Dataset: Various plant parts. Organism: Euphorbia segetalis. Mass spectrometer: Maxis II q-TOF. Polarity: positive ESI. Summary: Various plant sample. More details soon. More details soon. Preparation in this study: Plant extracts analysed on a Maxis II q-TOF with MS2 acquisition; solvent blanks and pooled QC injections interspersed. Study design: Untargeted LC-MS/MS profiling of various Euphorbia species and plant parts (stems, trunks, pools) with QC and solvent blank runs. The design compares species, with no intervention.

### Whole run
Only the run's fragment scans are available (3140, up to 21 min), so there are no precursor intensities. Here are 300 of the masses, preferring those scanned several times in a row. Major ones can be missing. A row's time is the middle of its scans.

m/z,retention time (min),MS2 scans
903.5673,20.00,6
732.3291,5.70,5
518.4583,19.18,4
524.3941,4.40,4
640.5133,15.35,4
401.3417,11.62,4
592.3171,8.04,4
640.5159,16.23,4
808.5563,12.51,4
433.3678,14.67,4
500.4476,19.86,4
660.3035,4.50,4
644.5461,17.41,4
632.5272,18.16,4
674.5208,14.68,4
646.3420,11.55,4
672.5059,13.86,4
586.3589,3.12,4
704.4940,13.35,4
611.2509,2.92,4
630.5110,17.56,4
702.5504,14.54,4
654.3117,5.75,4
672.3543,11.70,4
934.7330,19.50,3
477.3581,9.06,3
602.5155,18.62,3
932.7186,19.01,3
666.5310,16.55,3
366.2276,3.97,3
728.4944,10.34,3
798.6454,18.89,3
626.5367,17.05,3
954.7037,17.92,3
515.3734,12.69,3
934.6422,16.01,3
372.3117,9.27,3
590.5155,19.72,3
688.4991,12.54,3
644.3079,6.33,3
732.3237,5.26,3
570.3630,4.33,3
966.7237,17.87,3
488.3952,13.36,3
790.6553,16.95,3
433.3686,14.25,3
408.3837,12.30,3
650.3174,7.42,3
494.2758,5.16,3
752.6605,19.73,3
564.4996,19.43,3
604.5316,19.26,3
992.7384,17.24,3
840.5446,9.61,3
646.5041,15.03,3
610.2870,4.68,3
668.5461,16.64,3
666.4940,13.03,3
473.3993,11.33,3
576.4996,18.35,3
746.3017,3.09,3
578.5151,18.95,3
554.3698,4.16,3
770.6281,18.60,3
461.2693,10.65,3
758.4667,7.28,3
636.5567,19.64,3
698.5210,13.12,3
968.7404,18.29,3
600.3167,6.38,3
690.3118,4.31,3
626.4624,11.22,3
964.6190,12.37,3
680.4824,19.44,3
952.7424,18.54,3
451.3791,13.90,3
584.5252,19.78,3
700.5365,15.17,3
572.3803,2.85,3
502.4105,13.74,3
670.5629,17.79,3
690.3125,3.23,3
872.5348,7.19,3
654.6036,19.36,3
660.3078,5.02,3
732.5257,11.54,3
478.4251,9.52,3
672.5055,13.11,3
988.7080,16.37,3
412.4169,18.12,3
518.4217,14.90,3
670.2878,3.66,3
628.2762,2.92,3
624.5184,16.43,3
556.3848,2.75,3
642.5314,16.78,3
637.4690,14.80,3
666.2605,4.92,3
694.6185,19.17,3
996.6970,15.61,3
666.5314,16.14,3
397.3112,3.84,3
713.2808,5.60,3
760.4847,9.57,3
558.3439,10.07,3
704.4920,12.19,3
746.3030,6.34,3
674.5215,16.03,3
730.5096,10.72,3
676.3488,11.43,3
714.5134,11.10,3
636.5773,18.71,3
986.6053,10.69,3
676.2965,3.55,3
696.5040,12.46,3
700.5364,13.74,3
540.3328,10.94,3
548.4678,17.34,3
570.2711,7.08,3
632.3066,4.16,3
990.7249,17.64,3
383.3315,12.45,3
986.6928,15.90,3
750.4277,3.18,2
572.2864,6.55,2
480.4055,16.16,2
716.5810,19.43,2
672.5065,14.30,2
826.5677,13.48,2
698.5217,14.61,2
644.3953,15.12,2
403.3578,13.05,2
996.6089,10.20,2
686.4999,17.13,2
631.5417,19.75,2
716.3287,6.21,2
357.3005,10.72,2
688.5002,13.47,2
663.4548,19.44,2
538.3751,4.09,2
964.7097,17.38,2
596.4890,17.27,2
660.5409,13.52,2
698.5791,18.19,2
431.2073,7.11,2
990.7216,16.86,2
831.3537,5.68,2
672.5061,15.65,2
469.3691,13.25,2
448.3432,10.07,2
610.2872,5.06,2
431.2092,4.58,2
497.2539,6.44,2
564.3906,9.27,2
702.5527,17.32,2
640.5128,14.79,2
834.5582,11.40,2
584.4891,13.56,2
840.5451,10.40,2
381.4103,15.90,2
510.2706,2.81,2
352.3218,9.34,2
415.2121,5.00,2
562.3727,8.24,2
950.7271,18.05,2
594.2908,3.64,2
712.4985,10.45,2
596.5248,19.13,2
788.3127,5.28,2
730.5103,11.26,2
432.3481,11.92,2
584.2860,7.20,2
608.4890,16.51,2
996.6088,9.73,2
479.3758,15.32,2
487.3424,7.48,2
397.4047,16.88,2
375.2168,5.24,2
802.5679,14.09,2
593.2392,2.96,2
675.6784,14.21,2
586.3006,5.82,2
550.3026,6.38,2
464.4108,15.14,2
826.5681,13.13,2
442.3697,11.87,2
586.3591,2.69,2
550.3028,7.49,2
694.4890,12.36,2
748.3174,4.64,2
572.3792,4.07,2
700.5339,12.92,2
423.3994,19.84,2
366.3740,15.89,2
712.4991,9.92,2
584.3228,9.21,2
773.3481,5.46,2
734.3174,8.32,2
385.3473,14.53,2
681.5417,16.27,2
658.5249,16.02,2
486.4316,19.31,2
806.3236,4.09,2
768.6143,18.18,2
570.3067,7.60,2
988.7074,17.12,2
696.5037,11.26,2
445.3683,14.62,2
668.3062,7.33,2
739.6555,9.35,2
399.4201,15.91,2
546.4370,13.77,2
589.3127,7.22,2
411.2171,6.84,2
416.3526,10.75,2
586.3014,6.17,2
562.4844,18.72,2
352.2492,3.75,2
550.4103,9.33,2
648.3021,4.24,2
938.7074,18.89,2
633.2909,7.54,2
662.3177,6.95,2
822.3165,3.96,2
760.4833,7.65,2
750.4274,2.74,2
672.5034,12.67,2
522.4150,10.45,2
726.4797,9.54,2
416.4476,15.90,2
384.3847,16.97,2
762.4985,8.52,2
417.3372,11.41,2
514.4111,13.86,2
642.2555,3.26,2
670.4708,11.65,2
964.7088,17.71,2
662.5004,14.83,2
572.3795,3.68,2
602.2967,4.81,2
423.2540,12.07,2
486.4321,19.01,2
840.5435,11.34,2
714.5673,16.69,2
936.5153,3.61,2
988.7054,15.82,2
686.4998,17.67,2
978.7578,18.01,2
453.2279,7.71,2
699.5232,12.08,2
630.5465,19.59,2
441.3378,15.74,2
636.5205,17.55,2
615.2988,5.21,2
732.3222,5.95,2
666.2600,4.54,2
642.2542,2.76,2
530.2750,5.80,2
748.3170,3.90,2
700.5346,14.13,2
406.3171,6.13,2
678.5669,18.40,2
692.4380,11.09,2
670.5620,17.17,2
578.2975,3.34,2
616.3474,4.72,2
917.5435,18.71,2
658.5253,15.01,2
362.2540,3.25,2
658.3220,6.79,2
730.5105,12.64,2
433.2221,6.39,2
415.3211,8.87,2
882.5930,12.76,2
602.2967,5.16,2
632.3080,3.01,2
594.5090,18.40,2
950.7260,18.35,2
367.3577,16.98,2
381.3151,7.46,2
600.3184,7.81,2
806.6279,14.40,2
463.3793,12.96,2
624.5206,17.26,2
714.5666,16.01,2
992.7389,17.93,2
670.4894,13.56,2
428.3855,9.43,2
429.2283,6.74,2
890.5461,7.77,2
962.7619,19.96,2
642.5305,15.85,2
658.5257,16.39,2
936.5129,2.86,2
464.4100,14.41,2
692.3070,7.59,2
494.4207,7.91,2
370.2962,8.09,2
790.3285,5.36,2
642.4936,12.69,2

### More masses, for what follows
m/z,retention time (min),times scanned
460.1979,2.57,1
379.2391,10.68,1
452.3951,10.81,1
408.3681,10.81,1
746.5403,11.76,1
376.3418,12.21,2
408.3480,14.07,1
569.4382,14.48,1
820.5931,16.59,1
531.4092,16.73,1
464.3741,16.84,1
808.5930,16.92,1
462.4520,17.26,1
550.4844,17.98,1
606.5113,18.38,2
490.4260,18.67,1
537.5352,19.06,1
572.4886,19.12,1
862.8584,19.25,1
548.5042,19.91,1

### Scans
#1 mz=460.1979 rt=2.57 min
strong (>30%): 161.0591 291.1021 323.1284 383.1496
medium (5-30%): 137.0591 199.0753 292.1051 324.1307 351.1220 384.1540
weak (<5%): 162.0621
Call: Tentatively Dimeric coniferyl acetate, COc1cc(C2Oc3c(OC)cc(C=CCOC(C)=O)cc3C2COC(C)=O)ccc1O (C24H26O8, [M+NH4]+).
Ranked candidates for C24H26O8 [M+NH4]+:
Dimeric coniferyl acetate, COc1cc(C2Oc3c(OC)cc(C=CCOC(C)=O)cc3C2COC(C)=O)ccc1O, p=0.57
other, p=0.43
Fragment ions:
137.0591 C8H9O2+
161.0591 C10H9O2+
199.0753 C13H11O2+
323.1284 C20H19O4+
351.1220 C21H19O5+
383.1496 C22H23O6+ (loss of C2H7NO2)

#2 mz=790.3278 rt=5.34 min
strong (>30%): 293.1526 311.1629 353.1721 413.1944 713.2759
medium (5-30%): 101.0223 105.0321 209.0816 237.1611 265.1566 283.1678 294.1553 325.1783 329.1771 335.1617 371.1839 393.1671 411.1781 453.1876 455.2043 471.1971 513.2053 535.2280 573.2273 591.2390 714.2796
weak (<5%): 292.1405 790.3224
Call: Tentatively CC(=O)OCC(=O)OC1C2C(OC(=O)c3ccccc3)C(C)CC2(O)C(OC(C)=O)C2(C)C3C(CC1(OC(C)=O)C2OC(C)=O)C(=O)C(C)(C)C3OC(C)=O or a related isomer (C39H48O16, [M+NH4]+).
Ranked candidates for C39H48O16 [M+NH4]+:
CC(=O)OCC(=O)OC1C2C(OC(=O)c3ccccc3)C(C)CC2(O)C(OC(C)=O)C2(C)C3C(CC1(OC(C)=O)C2OC(C)=O)C(=O)C(C)(C)C3OC(C)=O, p=0.23
other, p=0.77
Fragment ions:
101.0223 C4H5O3+
283.1678 C19H23O2+
293.1526 C20H21O2+
311.1629 C20H23O3+
325.1783 C21H25O3+
335.1617 C22H23O3+
371.1839 C22H27O5+
393.1671 C24H25O5+
411.1781 C24H27O6+
413.1944 C24H29O6+
453.1876 C26H29O7+
455.2043 C26H31O7+
713.2759 C37H45O14+ (loss of C2H7NO2)
790.3224 precursor

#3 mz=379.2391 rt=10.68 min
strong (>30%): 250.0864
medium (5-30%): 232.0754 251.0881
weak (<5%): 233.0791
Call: Tentatively Octocrylene, CCCCC(CC)COC(=O)C(C#N)=C(c1ccccc1)c1ccccc1 (C24H27NO2, [M+NH4]+). Likely class: Benzene and substituted derivatives.
Ranked candidates for C24H27NO2 [M+NH4]+:
Octocrylene, CCCCC(CC)COC(=O)C(C#N)=C(c1ccccc1)c1ccccc1, p=0.64
other, p=0.36
Fragment ions:
250.0864 C16H12NO2+

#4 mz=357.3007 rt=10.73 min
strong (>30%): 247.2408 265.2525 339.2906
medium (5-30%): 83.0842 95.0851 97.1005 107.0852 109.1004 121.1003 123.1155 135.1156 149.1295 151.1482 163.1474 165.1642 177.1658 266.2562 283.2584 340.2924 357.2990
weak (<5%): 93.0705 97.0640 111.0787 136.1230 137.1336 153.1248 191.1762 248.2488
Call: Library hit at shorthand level: MG 18:1 | C21H40O4 | [M+H]+. Double-bond position and branching are not determined. Belongs to monoacylglycerol.
Fragment ions:
93.0705 C7H9+
95.0851 C7H11+
97.0640 C6H9O+
97.1005 C7H13+
107.0852 C8H11+
109.1004 C8H13+
135.1156 C10H15+
151.1482 C11H19+
163.1474 C12H19+
165.1642 C12H21+
247.2408 C18H31+
265.2525 C18H33O+ (loss of C3H8O3)
357.2990 precursor

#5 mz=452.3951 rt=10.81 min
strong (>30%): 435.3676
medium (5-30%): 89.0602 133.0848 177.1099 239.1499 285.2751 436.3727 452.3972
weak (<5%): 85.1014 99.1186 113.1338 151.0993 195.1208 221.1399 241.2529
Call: Tentatively CCCCCCCCCCCCCCOCCOCCOCCOCCOCCO or a related isomer (C24H50O6, [M+NH4]+). Likely class: Organooxygen compounds.
Fragment ions:
435.3676 C24H51O6+ (loss of NH3)
452.3972 precursor

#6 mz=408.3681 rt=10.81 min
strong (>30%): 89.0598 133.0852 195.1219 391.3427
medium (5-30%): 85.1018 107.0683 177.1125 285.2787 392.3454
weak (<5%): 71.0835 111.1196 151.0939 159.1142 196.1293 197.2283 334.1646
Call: Tentatively 2-[2-[2-(2-tetradecoxyethoxy)ethoxy]ethoxy]ethanol, CCCCCCCCCCCCCCOCCOCCOCCOCCO or a related isomer (C22H46O5, [M+NH4]+). Likely class: Organooxygen compounds.
Fragment ions:
85.1018 C6H13+
195.1219 C8H19O5+
391.3427 C22H47O5+ (loss of NH3)

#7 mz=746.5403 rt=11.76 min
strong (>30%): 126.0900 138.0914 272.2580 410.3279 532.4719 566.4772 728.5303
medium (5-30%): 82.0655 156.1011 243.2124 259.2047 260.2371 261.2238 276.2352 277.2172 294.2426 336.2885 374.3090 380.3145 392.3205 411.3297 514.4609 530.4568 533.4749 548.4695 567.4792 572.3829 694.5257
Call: Tentatively the lipid HexCer 34:2;O5 (C40H75NO11, [M+H]+).
Fragment ions:
82.0655 C5H8N+
138.0914 C8H12NO+
156.1011 C8H14NO2+
259.2047 C18H27O+
260.2371 C18H30N+
272.2580 C16H34NO2+
294.2426 C18H32NO2+
336.2885 C21H38NO2+
380.3145 C23H42NO3+
532.4719 C34H62NO3+
566.4772 C34H64NO5+
728.5303 C40H74NO10+ (loss of H2O)

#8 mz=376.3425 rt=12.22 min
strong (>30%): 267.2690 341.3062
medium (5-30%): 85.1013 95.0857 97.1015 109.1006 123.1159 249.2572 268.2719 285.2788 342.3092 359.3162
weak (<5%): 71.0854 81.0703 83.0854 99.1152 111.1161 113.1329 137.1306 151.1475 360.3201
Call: Probably MG 18:0, C21H42O4, as [M+NH4]+.

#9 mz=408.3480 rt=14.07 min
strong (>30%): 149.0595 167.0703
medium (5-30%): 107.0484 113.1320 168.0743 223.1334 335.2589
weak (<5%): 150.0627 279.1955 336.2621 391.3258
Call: [M+NH4]+ of C25H42O3; probably Octyl-3,5-di-tert-butyl-4-hydroxyhydrocinnamate, CCCCCCCCOC(=O)CCc1cc(C(C)(C)C)c(O)c(C(C)(C)C)c1 or a near isomer.
Ranked candidates for C25H42O3 [M+NH4]+:
Octyl-3,5-di-tert-butyl-4-hydroxyhydrocinnamate, CCCCCCCCOC(=O)CCc1cc(C(C)(C)C)c(O)c(C(C)(C)C)c1, p=0.21
2-ethylhexyl 3-(3,5-ditert-butyl-4-hydroxyphenyl)propanoate, CCCCC(CC)COC(=O)CCc1cc(C(C)(C)C)c(O)c(C(C)(C)C)c1, p=0.09
CC(C)CCCCCOC(=O)CCc1cc(C(C)(C)C)c(O)c(C(C)(C)C)c1, p=0.03
other, p=0.67
Fragment ions:
107.0484 C7H7O+
113.1320 C8H17+
149.0595 C9H9O2+
167.0703 C9H11O3+
223.1334 C13H19O3+
335.2589 C21H35O3+ (loss of C4H11N)

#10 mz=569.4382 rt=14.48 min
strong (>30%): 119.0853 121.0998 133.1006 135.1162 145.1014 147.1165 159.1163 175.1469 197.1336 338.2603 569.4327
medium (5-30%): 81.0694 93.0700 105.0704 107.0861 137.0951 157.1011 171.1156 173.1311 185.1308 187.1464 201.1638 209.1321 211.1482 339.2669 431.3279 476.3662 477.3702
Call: Tentatively Zeaxanthin, CC(C=CC=C(C)C=CC1=C(C)CC(O)CC1(C)C)=CC=CC=C(C)C=CC=C(C)C=CC1=C(C)CC(O)CC1(C)C or a related isomer (C40H56O2, [M+H]+). Likely class: Prenol lipids.
Ranked candidates for C40H56O2 [M+H]+:
Zeaxanthin, CC(C=CC=C(C)C=CC1=C(C)CC(O)CC1(C)C)=CC=CC=C(C)C=CC=C(C)C=CC1=C(C)CC(O)CC1(C)C, p=0.49
other, p=0.51
Fragment ions:
81.0694 C6H9+
93.0700 C7H9+
105.0704 C8H9+
107.0861 C8H11+
119.0853 C9H11+
135.1162 C10H15+
137.0951 C9H13O+
145.1014 C11H13+
147.1165 C11H15+
157.1011 C12H13+
159.1163 C12H15+
171.1156 C13H15+
173.1311 C13H17+
175.1469 C13H19+
201.1638 C15H21+
209.1321 C16H17+
211.1482 C16H19+
338.2603 C24H34O+•
339.2669 C24H35O+
431.3279 C31H43O+
477.3702 C33H49O2+ (loss of C7H8)
569.4327 precursor

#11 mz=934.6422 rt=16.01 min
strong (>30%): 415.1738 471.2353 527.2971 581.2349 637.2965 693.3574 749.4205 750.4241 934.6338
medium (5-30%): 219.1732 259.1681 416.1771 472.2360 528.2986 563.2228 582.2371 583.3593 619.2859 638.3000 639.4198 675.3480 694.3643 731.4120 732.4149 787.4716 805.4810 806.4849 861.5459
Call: Tentatively CC(C)(C)c1cc(CCC(=O)OCC(CO)(COC(=O)CCc2cc(C(C)(C)C)c(O)c(C(C)(C)C)c2)COC(=O)CCc2cc(C(C)(C)C)c(O)c(C(C)(C)C)c2)cc(C(C)(C)C)c1O (C56H84O10, [M+NH4]+).
Fragment ions:
219.1732 C15H23O+
259.1681 C17H23O2+
415.1738 C23H27O7+
471.2353 C27H35O7+
527.2971 C31H43O7+
581.2349 C32H37O10+
583.3593 C35H51O7+
637.2965 C36H45O10+
749.4205 C44H61O10+
861.5459 C52H77O10+ (loss of C4H11N)
934.6338 precursor

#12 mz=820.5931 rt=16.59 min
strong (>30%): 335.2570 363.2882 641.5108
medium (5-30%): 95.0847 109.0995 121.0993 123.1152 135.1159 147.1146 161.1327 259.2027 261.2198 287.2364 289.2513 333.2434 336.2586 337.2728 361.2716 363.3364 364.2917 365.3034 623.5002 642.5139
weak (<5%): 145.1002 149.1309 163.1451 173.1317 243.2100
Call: Fragments are those of a monogalactosyldiacylglycerol. Mass fits MGDG 18:3_20:3, C47H78O10, as [M+NH4]+. Double-bond positions are not determined.
Fragment ions:
95.0847 C7H11+
135.1159 C10H15+
145.1002 C11H13+
161.1327 C12H17+
243.2100 C18H27+
261.2198 C18H29O+
287.2364 C20H31O+
289.2513 C20H33O+
333.2434 C24H31N+•
335.2570 C21H35O3+
337.2728 C21H37O3+
361.2716 C23H37O3+
363.2882 C23H39O3+
365.3034 C23H41O3+
623.5002 C41H67O4+
641.5108 C41H69O5+

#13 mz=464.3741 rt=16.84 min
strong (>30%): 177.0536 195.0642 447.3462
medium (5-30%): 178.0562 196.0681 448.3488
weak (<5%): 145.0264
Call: Tentatively octadecyl (E)-3-(4-hydroxy-3-methoxyphenyl)prop-2-enoate, CCCCCCCCCCCCCCCCCCOC(=O)C=Cc1ccc(O)c(OC)c1 or a related isomer (C28H46O4, [M+NH4]+). Likely class: Cinnamic acids and derivatives.
Ranked candidates for C28H46O4 [M+NH4]+:
octadecyl (E)-3-(4-hydroxy-3-methoxyphenyl)prop-2-enoate, CCCCCCCCCCCCCCCCCCOC(=O)C=Cc1ccc(O)c(OC)c1, p=0.23
COc1cc(C=CC(=O)OCCCCCCCCCCCCCCCC(C)C)ccc1O, p=0.08
other, p=0.69
Fragment ions:
177.0536 C10H9O3+
195.0642 C10H11O4+
447.3462 C28H47O4+ (loss of NH3)

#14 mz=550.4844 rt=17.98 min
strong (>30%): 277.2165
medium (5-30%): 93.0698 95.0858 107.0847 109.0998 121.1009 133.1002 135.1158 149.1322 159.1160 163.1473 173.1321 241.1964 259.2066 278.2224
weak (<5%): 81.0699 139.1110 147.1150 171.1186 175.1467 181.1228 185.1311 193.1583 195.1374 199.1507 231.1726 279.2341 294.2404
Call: Tentatively 8-hexadecanoyloxyoctadeca-9,12,15-trienoic acid, CCC=CCC=CCC=CC(CCCCCCC(=O)O)OC(=O)CCCCCCCCCCCCCCC or a related isomer (C34H60O4, [M+NH4]+).
Ranked candidates for C34H60O4 [M+NH4]+:
8-hexadecanoyloxyoctadeca-9,12,15-trienoic acid, CCC=CCC=CCC=CC(CCCCCCC(=O)O)OC(=O)CCCCCCCCCCCCCCC, p=0.19
Mayolene-16, CCC=CCC=CC(C=CCCCCCCCC(=O)O)OC(=O)CCCCCCCCCCCCCCC, p=0.04
other, p=0.77
Fragment ions:
81.0699 C6H9+
93.0698 C7H9+
95.0858 C7H11+
107.0847 C8H11+
135.1158 C10H15+
139.1110 C9H15O+
149.1322 C11H17+
159.1160 C12H15+
163.1473 C12H19+
173.1321 C13H17+
175.1467 C13H19+
277.2165 C18H29O2+

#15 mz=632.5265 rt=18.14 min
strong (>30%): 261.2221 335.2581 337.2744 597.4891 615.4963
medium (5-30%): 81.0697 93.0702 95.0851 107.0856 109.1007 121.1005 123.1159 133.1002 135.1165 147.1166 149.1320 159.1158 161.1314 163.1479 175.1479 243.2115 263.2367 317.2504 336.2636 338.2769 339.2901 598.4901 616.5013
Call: Level 3: DG 18:2_18:3 | C39H66O5 | [M+NH4]+. Chain lengths come from the fragments; sn-positions and double-bond positions are open.
Fragment ions:
81.0697 C6H9+
93.0702 C7H9+
95.0851 C7H11+
107.0856 C8H11+
109.1007 C8H13+
123.1159 C9H15+
135.1165 C10H15+
147.1166 C11H15+
149.1320 C11H17+
159.1158 C12H15+
161.1314 C12H17+
163.1479 C12H19+
175.1479 C13H19+
263.2367 C18H31O+
335.2581 C21H35O3+
337.2744 C21H37O3+
339.2901 C21H39O3+
597.4891 C39H65O4+ (loss of H2O + NH3)
615.4963 C39H67O5+ (loss of NH3)

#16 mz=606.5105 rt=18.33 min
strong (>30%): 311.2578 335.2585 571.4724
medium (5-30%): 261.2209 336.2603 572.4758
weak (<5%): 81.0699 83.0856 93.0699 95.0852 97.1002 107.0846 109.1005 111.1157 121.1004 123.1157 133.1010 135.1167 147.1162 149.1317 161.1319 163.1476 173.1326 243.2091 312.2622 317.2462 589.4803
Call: Lipid: DG 16:1_18:3 (C37H64O5, [M+NH4]+).
Fragment ions:
97.1002 C7H13+
243.2091 C18H27+
261.2209 C18H29O+
311.2578 C19H35O3+
317.2462 C21H33O2+
335.2585 C21H35O3+
571.4724 C37H63O4+ (loss of H2O + NH3)
589.4803 C37H65O5+ (loss of NH3)

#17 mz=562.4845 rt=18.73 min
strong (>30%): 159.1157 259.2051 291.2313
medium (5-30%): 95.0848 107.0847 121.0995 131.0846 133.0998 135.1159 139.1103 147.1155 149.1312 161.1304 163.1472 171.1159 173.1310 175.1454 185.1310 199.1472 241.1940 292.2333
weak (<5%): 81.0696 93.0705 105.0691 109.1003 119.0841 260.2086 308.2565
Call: Tentatively CCC=CCC=CCC=CCC=CCCCCC(=O)OC(CCCCCCCCC)CCCCCCC(=O)O or a related isomer (C35H60O4, [M+NH4]+). Likely class: Fatty Acyls.
Fragment ions:
81.0696 C6H9+
93.0705 C7H9+
95.0848 C7H11+
105.0691 C8H9+
107.0847 C8H11+
109.1003 C8H13+
131.0846 C10H11+
135.1159 C10H15+
147.1155 C11H15+
149.1312 C11H17+
159.1157 C12H15+
163.1472 C12H19+
171.1159 C13H15+
199.1472 C15H19+
241.1940 C18H25+
259.2051 C18H27O+
291.2313 C19H31O2+
308.2565 C19H34NO2+

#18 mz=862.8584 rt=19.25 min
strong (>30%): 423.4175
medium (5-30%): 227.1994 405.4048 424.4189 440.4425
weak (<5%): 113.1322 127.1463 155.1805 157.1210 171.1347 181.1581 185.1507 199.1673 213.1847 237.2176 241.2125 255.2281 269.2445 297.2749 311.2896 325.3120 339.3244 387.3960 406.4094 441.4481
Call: Tentatively the lipid FA 28:1 (C28H54O2, [2M+NH4]+). This ion alone may not settle the call.
Fragment ions:
227.1994 C14H27O2+
339.3244 C22H43O2+
423.4175 C28H55O2+

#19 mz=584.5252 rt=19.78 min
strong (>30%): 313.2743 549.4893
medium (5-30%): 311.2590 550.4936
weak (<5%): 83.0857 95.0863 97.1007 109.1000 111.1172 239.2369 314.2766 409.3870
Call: DG 16:0_16:1, C35H66O5, [M+NH4]+; diacylglycerol by its class-specific fragments. Double-bond positions are not determined.
Fragment ions:
239.2369 C16H31O+
311.2590 C22H33N+•
313.2743 C19H37O3+

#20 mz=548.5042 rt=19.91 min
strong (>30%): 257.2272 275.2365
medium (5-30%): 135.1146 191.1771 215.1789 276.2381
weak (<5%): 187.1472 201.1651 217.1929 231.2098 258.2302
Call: [M+NH4]+ of C35H62O3; probably Irganox 1076, CCCCCCCCCCCCCCCCCCOC(=O)CCc1cc(C(C)(C)C)c(O)c(C(C)(C)C)c1 or a near isomer. Likely class: Fatty Acyls. A better scan would help confirm this.
Fragment ions:
215.1789 C16H23+
275.2365 C19H31O+

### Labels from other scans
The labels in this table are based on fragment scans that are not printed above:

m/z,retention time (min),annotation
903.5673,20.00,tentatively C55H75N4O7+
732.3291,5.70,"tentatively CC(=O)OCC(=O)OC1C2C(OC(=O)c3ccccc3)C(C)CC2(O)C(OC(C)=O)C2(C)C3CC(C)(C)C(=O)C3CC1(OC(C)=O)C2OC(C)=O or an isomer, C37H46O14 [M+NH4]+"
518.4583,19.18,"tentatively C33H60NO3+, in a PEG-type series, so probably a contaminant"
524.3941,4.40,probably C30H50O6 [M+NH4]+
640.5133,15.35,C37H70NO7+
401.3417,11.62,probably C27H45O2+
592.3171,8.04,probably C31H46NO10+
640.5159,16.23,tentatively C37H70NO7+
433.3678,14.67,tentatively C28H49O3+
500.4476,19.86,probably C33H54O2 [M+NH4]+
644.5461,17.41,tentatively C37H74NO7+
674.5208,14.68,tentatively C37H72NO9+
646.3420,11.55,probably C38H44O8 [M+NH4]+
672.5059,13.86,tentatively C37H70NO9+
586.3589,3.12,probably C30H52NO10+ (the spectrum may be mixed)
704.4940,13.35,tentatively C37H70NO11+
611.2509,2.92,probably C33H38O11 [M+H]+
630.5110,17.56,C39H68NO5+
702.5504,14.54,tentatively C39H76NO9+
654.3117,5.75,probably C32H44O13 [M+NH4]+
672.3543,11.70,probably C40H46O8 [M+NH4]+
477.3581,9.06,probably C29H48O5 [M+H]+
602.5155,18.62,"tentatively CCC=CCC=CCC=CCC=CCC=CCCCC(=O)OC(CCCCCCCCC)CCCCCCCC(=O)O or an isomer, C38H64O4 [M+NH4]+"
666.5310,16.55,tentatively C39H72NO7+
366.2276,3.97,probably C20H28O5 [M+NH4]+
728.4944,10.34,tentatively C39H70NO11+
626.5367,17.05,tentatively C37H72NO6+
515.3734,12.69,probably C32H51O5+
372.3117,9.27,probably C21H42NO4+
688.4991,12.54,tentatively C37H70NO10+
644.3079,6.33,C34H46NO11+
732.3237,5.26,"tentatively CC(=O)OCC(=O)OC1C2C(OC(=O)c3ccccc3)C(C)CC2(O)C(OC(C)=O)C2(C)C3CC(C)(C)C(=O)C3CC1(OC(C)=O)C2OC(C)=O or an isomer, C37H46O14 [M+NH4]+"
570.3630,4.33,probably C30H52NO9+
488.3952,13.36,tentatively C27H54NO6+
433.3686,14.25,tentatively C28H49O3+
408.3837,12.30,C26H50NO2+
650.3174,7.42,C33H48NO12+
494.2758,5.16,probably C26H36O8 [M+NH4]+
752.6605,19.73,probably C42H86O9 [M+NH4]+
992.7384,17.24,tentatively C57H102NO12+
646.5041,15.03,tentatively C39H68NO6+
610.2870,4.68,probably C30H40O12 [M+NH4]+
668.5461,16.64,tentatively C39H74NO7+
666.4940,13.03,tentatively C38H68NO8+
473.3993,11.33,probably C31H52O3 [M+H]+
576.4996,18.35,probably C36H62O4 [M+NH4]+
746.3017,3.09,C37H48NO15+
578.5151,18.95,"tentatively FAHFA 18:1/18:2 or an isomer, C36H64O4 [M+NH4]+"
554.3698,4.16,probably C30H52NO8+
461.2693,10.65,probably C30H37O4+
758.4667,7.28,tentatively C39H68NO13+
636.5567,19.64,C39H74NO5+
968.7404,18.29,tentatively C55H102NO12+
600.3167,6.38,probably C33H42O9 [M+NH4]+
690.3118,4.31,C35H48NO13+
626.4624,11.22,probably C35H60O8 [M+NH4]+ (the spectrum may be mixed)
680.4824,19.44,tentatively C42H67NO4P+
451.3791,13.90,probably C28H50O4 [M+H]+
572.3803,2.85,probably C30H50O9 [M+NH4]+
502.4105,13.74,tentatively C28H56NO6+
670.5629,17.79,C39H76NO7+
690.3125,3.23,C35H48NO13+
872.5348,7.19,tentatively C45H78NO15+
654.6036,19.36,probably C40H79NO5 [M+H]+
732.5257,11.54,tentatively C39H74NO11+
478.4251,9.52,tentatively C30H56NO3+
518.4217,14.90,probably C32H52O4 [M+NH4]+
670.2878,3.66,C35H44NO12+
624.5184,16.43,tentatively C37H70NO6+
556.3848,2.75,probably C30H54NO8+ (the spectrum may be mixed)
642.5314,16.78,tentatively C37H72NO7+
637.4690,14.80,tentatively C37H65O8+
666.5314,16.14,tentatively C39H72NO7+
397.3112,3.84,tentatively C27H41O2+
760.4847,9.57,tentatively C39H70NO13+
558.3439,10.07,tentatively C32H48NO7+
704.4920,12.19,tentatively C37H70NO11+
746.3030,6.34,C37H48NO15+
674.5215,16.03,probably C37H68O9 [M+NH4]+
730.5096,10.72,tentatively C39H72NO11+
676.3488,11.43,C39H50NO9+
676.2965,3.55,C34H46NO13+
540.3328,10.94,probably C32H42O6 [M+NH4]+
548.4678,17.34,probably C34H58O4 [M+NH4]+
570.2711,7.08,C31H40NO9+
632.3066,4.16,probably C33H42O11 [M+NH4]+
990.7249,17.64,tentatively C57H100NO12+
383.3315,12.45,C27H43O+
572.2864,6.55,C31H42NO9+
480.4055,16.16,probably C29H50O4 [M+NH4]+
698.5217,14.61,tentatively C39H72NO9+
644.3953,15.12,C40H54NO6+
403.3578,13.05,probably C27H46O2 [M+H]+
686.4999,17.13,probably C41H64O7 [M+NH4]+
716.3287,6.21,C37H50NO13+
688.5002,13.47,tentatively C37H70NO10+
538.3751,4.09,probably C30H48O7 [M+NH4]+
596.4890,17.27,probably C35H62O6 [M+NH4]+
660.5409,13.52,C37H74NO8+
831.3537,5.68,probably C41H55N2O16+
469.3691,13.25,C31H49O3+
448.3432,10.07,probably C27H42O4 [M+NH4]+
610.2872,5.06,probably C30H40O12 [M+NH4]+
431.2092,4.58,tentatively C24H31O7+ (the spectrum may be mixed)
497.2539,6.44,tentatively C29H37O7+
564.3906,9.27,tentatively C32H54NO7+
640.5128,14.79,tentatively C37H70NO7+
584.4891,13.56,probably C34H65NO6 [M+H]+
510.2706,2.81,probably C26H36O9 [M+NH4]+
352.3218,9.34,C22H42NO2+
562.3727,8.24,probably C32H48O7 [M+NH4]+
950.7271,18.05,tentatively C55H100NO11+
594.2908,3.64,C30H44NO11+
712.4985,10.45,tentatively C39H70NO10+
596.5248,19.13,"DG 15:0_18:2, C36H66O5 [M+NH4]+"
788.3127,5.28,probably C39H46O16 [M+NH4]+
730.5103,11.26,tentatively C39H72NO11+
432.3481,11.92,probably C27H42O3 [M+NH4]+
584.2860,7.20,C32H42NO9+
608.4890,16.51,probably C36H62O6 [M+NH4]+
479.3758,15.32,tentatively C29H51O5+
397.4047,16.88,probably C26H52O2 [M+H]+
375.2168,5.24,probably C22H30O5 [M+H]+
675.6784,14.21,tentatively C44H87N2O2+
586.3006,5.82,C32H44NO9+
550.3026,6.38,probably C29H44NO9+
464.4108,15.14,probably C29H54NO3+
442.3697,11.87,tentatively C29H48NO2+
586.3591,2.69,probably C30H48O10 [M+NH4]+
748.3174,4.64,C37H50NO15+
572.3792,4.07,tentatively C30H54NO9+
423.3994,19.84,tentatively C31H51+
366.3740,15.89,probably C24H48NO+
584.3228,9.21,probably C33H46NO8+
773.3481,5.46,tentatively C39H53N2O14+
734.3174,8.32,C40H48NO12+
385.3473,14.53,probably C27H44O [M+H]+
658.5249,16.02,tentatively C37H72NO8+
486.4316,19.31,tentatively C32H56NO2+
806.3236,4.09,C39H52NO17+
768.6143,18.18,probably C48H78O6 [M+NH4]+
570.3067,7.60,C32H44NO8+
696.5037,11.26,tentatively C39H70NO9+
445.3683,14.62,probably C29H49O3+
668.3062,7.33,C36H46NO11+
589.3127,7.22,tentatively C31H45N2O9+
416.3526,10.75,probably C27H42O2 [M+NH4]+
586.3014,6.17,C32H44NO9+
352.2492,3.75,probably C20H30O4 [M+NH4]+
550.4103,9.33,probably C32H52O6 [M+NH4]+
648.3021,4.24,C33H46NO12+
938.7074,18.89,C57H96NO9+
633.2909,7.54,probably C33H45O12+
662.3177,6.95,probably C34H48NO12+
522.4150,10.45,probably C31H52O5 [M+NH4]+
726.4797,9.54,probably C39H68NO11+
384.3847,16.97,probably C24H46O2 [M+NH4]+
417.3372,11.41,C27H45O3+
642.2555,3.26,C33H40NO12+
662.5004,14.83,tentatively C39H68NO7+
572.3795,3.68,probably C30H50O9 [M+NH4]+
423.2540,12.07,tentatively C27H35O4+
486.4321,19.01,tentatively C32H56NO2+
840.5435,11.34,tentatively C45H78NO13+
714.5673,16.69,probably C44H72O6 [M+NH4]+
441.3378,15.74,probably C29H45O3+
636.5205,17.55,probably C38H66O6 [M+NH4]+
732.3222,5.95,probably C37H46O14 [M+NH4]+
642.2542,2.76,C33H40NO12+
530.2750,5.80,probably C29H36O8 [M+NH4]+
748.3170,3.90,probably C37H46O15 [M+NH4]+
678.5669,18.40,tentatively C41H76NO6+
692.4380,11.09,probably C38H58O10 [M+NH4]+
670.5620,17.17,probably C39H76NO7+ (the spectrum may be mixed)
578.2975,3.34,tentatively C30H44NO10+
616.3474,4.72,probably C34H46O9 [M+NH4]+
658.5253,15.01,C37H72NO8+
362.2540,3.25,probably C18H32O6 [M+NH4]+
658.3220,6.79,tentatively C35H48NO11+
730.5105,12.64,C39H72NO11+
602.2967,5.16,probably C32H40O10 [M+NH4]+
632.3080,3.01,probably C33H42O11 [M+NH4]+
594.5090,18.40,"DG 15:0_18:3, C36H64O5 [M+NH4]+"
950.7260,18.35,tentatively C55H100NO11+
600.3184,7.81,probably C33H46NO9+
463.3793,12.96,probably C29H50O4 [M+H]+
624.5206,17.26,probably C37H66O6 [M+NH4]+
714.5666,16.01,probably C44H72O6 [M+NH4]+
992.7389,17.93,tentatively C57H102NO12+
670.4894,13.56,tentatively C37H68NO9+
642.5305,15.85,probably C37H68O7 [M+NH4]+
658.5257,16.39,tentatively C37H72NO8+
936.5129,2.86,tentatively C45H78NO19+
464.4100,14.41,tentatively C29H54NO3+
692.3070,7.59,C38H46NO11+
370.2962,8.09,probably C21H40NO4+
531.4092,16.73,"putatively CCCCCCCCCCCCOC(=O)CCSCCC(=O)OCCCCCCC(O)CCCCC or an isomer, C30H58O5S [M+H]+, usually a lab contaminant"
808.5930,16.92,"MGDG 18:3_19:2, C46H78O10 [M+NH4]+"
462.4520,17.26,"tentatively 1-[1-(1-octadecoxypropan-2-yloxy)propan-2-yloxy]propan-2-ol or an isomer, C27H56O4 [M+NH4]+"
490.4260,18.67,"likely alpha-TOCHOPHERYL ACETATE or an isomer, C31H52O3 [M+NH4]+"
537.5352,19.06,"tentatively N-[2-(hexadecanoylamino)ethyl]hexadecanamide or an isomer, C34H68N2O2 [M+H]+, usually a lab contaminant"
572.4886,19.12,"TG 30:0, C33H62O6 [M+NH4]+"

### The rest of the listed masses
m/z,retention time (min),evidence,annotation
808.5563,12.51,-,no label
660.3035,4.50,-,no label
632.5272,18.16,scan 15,"DG 18:2_18:3, C39H66O5 [M+NH4]+"
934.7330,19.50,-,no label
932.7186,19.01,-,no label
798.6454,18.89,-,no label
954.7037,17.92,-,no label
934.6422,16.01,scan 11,"tentatively CC(C)(C)c1cc(CCC(=O)OCC(CO)(COC(=O)CCc2cc(C(C)(C)C)c(O)c(C(C)(C)C)c2)COC(=O)CCc2cc(C(C)(C)C)c(O)c(C(C)(C)C)c2)cc(C(C)(C)C)c1O, C56H84O10 [M+NH4]+, usually a lab contaminant"
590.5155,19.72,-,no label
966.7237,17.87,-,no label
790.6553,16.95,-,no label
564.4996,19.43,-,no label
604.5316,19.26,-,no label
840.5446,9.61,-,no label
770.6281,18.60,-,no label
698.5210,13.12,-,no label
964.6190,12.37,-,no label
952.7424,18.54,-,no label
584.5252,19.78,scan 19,"DG 16:0_16:1, C35H66O5 [M+NH4]+"
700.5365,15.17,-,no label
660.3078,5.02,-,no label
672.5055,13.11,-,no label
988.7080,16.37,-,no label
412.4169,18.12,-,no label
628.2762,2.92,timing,probably [M+NH4]+ of the molecule that gives 611.2509 (C33H38O11)
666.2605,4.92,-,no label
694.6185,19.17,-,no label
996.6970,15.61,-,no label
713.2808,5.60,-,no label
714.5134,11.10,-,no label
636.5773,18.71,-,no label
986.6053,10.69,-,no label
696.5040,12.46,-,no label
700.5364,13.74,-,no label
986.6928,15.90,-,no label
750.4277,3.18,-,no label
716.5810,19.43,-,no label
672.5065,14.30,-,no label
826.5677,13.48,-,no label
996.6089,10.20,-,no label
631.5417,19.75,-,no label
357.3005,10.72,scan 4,"putatively MG 18:1, C21H40O4 [M+H]+"
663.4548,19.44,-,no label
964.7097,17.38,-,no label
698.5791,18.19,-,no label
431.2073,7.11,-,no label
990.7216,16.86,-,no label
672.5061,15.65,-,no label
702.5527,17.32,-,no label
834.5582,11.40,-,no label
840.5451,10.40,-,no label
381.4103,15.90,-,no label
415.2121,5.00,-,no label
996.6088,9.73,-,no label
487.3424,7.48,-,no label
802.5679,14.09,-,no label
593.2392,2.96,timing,probably [M+H-H2O]+ of the molecule that gives 611.2509 (C33H38O11)
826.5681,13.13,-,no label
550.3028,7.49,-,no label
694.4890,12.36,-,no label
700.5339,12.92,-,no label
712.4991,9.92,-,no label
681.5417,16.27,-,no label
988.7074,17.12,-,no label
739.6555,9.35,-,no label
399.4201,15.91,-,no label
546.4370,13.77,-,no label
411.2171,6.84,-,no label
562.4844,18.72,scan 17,"tentatively CCC=CCC=CCC=CCC=CCCCCC(=O)OC(CCCCCCCCC)CCCCCCC(=O)O or an isomer, C35H60O4 [M+NH4]+, though it lies in a PEG-type series"
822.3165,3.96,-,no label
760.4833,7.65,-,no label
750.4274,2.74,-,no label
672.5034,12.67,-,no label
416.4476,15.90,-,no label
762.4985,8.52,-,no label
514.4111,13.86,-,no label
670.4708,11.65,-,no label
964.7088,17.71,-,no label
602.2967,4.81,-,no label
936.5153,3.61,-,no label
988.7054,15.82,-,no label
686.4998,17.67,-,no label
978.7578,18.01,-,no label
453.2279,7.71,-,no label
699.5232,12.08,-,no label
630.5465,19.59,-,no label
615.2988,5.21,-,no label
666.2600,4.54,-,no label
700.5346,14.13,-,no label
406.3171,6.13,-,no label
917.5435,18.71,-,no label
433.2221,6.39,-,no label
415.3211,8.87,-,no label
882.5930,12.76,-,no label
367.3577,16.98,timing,probably [M+H]+ of the molecule that gives 384.3847 (C24H46O2)
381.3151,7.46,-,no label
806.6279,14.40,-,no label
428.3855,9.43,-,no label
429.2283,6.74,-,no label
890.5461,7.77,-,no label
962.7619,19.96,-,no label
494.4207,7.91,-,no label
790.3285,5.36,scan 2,"tentatively CC(=O)OCC(=O)OC1C2C(OC(=O)c3ccccc3)C(C)CC2(O)C(OC(C)=O)C2(C)C3C(CC1(OC(C)=O)C2OC(C)=O)C(=O)C(C)(C)C3OC(C)=O or an isomer, C39H48O16 [M+NH4]+"
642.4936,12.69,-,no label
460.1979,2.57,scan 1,"tentatively Dimeric coniferyl acetate, C24H26O8 [M+NH4]+"
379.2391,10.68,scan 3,"tentatively Octocrylene, C24H27NO2 [M+NH4]+, usually a lab contaminant"
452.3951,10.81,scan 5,"tentatively CCCCCCCCCCCCCCOCCOCCOCCOCCOCCO or an isomer, C24H50O6 [M+NH4]+, usually a lab contaminant"
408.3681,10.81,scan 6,"tentatively 2-[2-[2-(2-tetradecoxyethoxy)ethoxy]ethoxy]ethanol or an isomer, C22H46O5 [M+NH4]+, usually a lab contaminant"
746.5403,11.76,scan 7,"tentatively HexCer 34:2;O5, C40H75NO11 [M+H]+"
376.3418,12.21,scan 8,"likely MG 18:0, C21H42O4 [M+NH4]+"
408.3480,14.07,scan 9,"likely Octyl-3,5-di-tert-butyl-4-hydroxyhydrocinnamate or an isomer, C25H42O3 [M+NH4]+, usually a lab contaminant"
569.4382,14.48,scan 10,"tentatively Zeaxanthin or an isomer, C40H56O2 [M+H]+"
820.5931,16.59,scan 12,"MGDG 18:3_20:3, C47H78O10 [M+NH4]+"
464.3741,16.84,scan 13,"tentatively octadecyl (E)-3-(4-hydroxy-3-methoxyphenyl)prop-2-enoate or an isomer, C28H46O4 [M+NH4]+"
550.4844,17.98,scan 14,"tentatively 8-hexadecanoyloxyoctadeca-9,12,15-trienoic acid or an isomer, C34H60O4 [M+NH4]+"
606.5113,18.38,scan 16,"DG 16:1_18:3, C37H64O5 [M+NH4]+, though it lies in a PEG-type series"
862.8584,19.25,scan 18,"tentatively FA 28:1, C28H54O2 [2M+NH4]+"
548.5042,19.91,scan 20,"likely Irganox 1076 or an isomer, C35H62O3 [M+NH4]+, usually a lab contaminant"

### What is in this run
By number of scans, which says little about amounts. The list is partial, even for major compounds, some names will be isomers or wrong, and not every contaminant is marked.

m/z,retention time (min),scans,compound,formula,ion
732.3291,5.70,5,tentatively CC(=O)OCC(=O)OC1C2C(OC(=O)c3ccccc3)C(C)CC2(O)C(OC(C)=O)C2(C)C3CC(C)(C)C(=O)C3CC1(OC(C)=O)C2OC(C)=O or an isomer,C37H46O14,[M+NH4]+
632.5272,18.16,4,DG 18:2_18:3,C39H66O5,[M+NH4]+
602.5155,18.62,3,tentatively CCC=CCC=CCC=CCC=CCC=CCCCC(=O)OC(CCCCCCCCC)CCCCCCCC(=O)O or an isomer,C38H64O4,[M+NH4]+
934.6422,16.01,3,"tentatively CC(C)(C)c1cc(CCC(=O)OCC(CO)(COC(=O)CCc2cc(C(C)(C)C)c(O)c(C(C)(C)C)c2)COC(=O)CCc2cc(C(C)(C)C)c(O)c(C(C)(C)C)c2)cc(C(C)(C)C)c1O, usually a lab contaminant",C56H84O10,[M+NH4]+
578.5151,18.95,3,tentatively FAHFA 18:1/18:2 or an isomer,C36H64O4,[M+NH4]+
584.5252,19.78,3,DG 16:0_16:1,C35H66O5,[M+NH4]+
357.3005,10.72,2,putatively MG 18:1,C21H40O4,[M+H]+
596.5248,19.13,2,DG 15:0_18:2,C36H66O5,[M+NH4]+
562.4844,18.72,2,tentatively CCC=CCC=CCC=CCC=CCCCCC(=O)OC(CCCCCCCCC)CCCCCCC(=O)O or an isomer,C35H60O4,[M+NH4]+
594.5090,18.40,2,DG 15:0_18:3,C36H64O5,[M+NH4]+
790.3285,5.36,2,tentatively CC(=O)OCC(=O)OC1C2C(OC(=O)c3ccccc3)C(C)CC2(O)C(OC(C)=O)C2(C)C3C(CC1(OC(C)=O)C2OC(C)=O)C(=O)C(C)(C)C3OC(C)=O or an isomer,C39H48O16,[M+NH4]+
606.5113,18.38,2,DG 16:1_18:3,C37H64O5,[M+NH4]+
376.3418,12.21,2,likely MG 18:0,C21H42O4,[M+NH4]+
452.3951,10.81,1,"tentatively CCCCCCCCCCCCCCOCCOCCOCCOCCOCCO or an isomer, usually a lab contaminant",C24H50O6,[M+NH4]+
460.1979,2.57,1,tentatively Dimeric coniferyl acetate,C24H26O8,[M+NH4]+
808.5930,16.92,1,MGDG 18:3_19:2,C46H78O10,[M+NH4]+
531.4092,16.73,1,"putatively CCCCCCCCCCCCOC(=O)CCSCCC(=O)OCCCCCCC(O)CCCCC or an isomer, usually a lab contaminant",C30H58O5S,[M+H]+
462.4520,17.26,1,tentatively 1-[1-(1-octadecoxypropan-2-yloxy)propan-2-yloxy]propan-2-ol or an isomer,C27H56O4,[M+NH4]+
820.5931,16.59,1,MGDG 18:3_20:3,C47H78O10,[M+NH4]+
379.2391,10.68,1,"tentatively Octocrylene, usually a lab contaminant",C24H27NO2,[M+NH4]+
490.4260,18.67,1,likely alpha-TOCHOPHERYL ACETATE or an isomer,C31H52O3,[M+NH4]+
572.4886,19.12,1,TG 30:0,C33H62O6,[M+NH4]+
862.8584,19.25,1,tentatively FA 28:1,C28H54O2,[2M+NH4]+
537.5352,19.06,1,"tentatively N-[2-(hexadecanoylamino)ethyl]hexadecanamide or an isomer, usually a lab contaminant",C34H68N2O2,[M+H]+
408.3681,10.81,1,"tentatively 2-[2-[2-(2-tetradecoxyethoxy)ethoxy]ethoxy]ethanol or an isomer, usually a lab contaminant",C22H46O5,[M+NH4]+
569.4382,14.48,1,tentatively Zeaxanthin or an isomer,C40H56O2,[M+H]+
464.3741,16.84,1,tentatively octadecyl (E)-3-(4-hydroxy-3-methoxyphenyl)prop-2-enoate or an isomer,C28H46O4,[M+NH4]+
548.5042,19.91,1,"likely Irganox 1076 or an isomer, usually a lab contaminant",C35H62O3,[M+NH4]+
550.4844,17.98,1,"tentatively 8-hexadecanoyloxyoctadeca-9,12,15-trienoic acid or an isomer",C34H60O4,[M+NH4]+
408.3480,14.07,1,"likely Octyl-3,5-di-tert-butyl-4-hydroxyhydrocinnamate or an isomer, usually a lab contaminant",C25H42O3,[M+NH4]+
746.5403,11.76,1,tentatively HexCer 34:2;O5,C40H75NO11,[M+H]+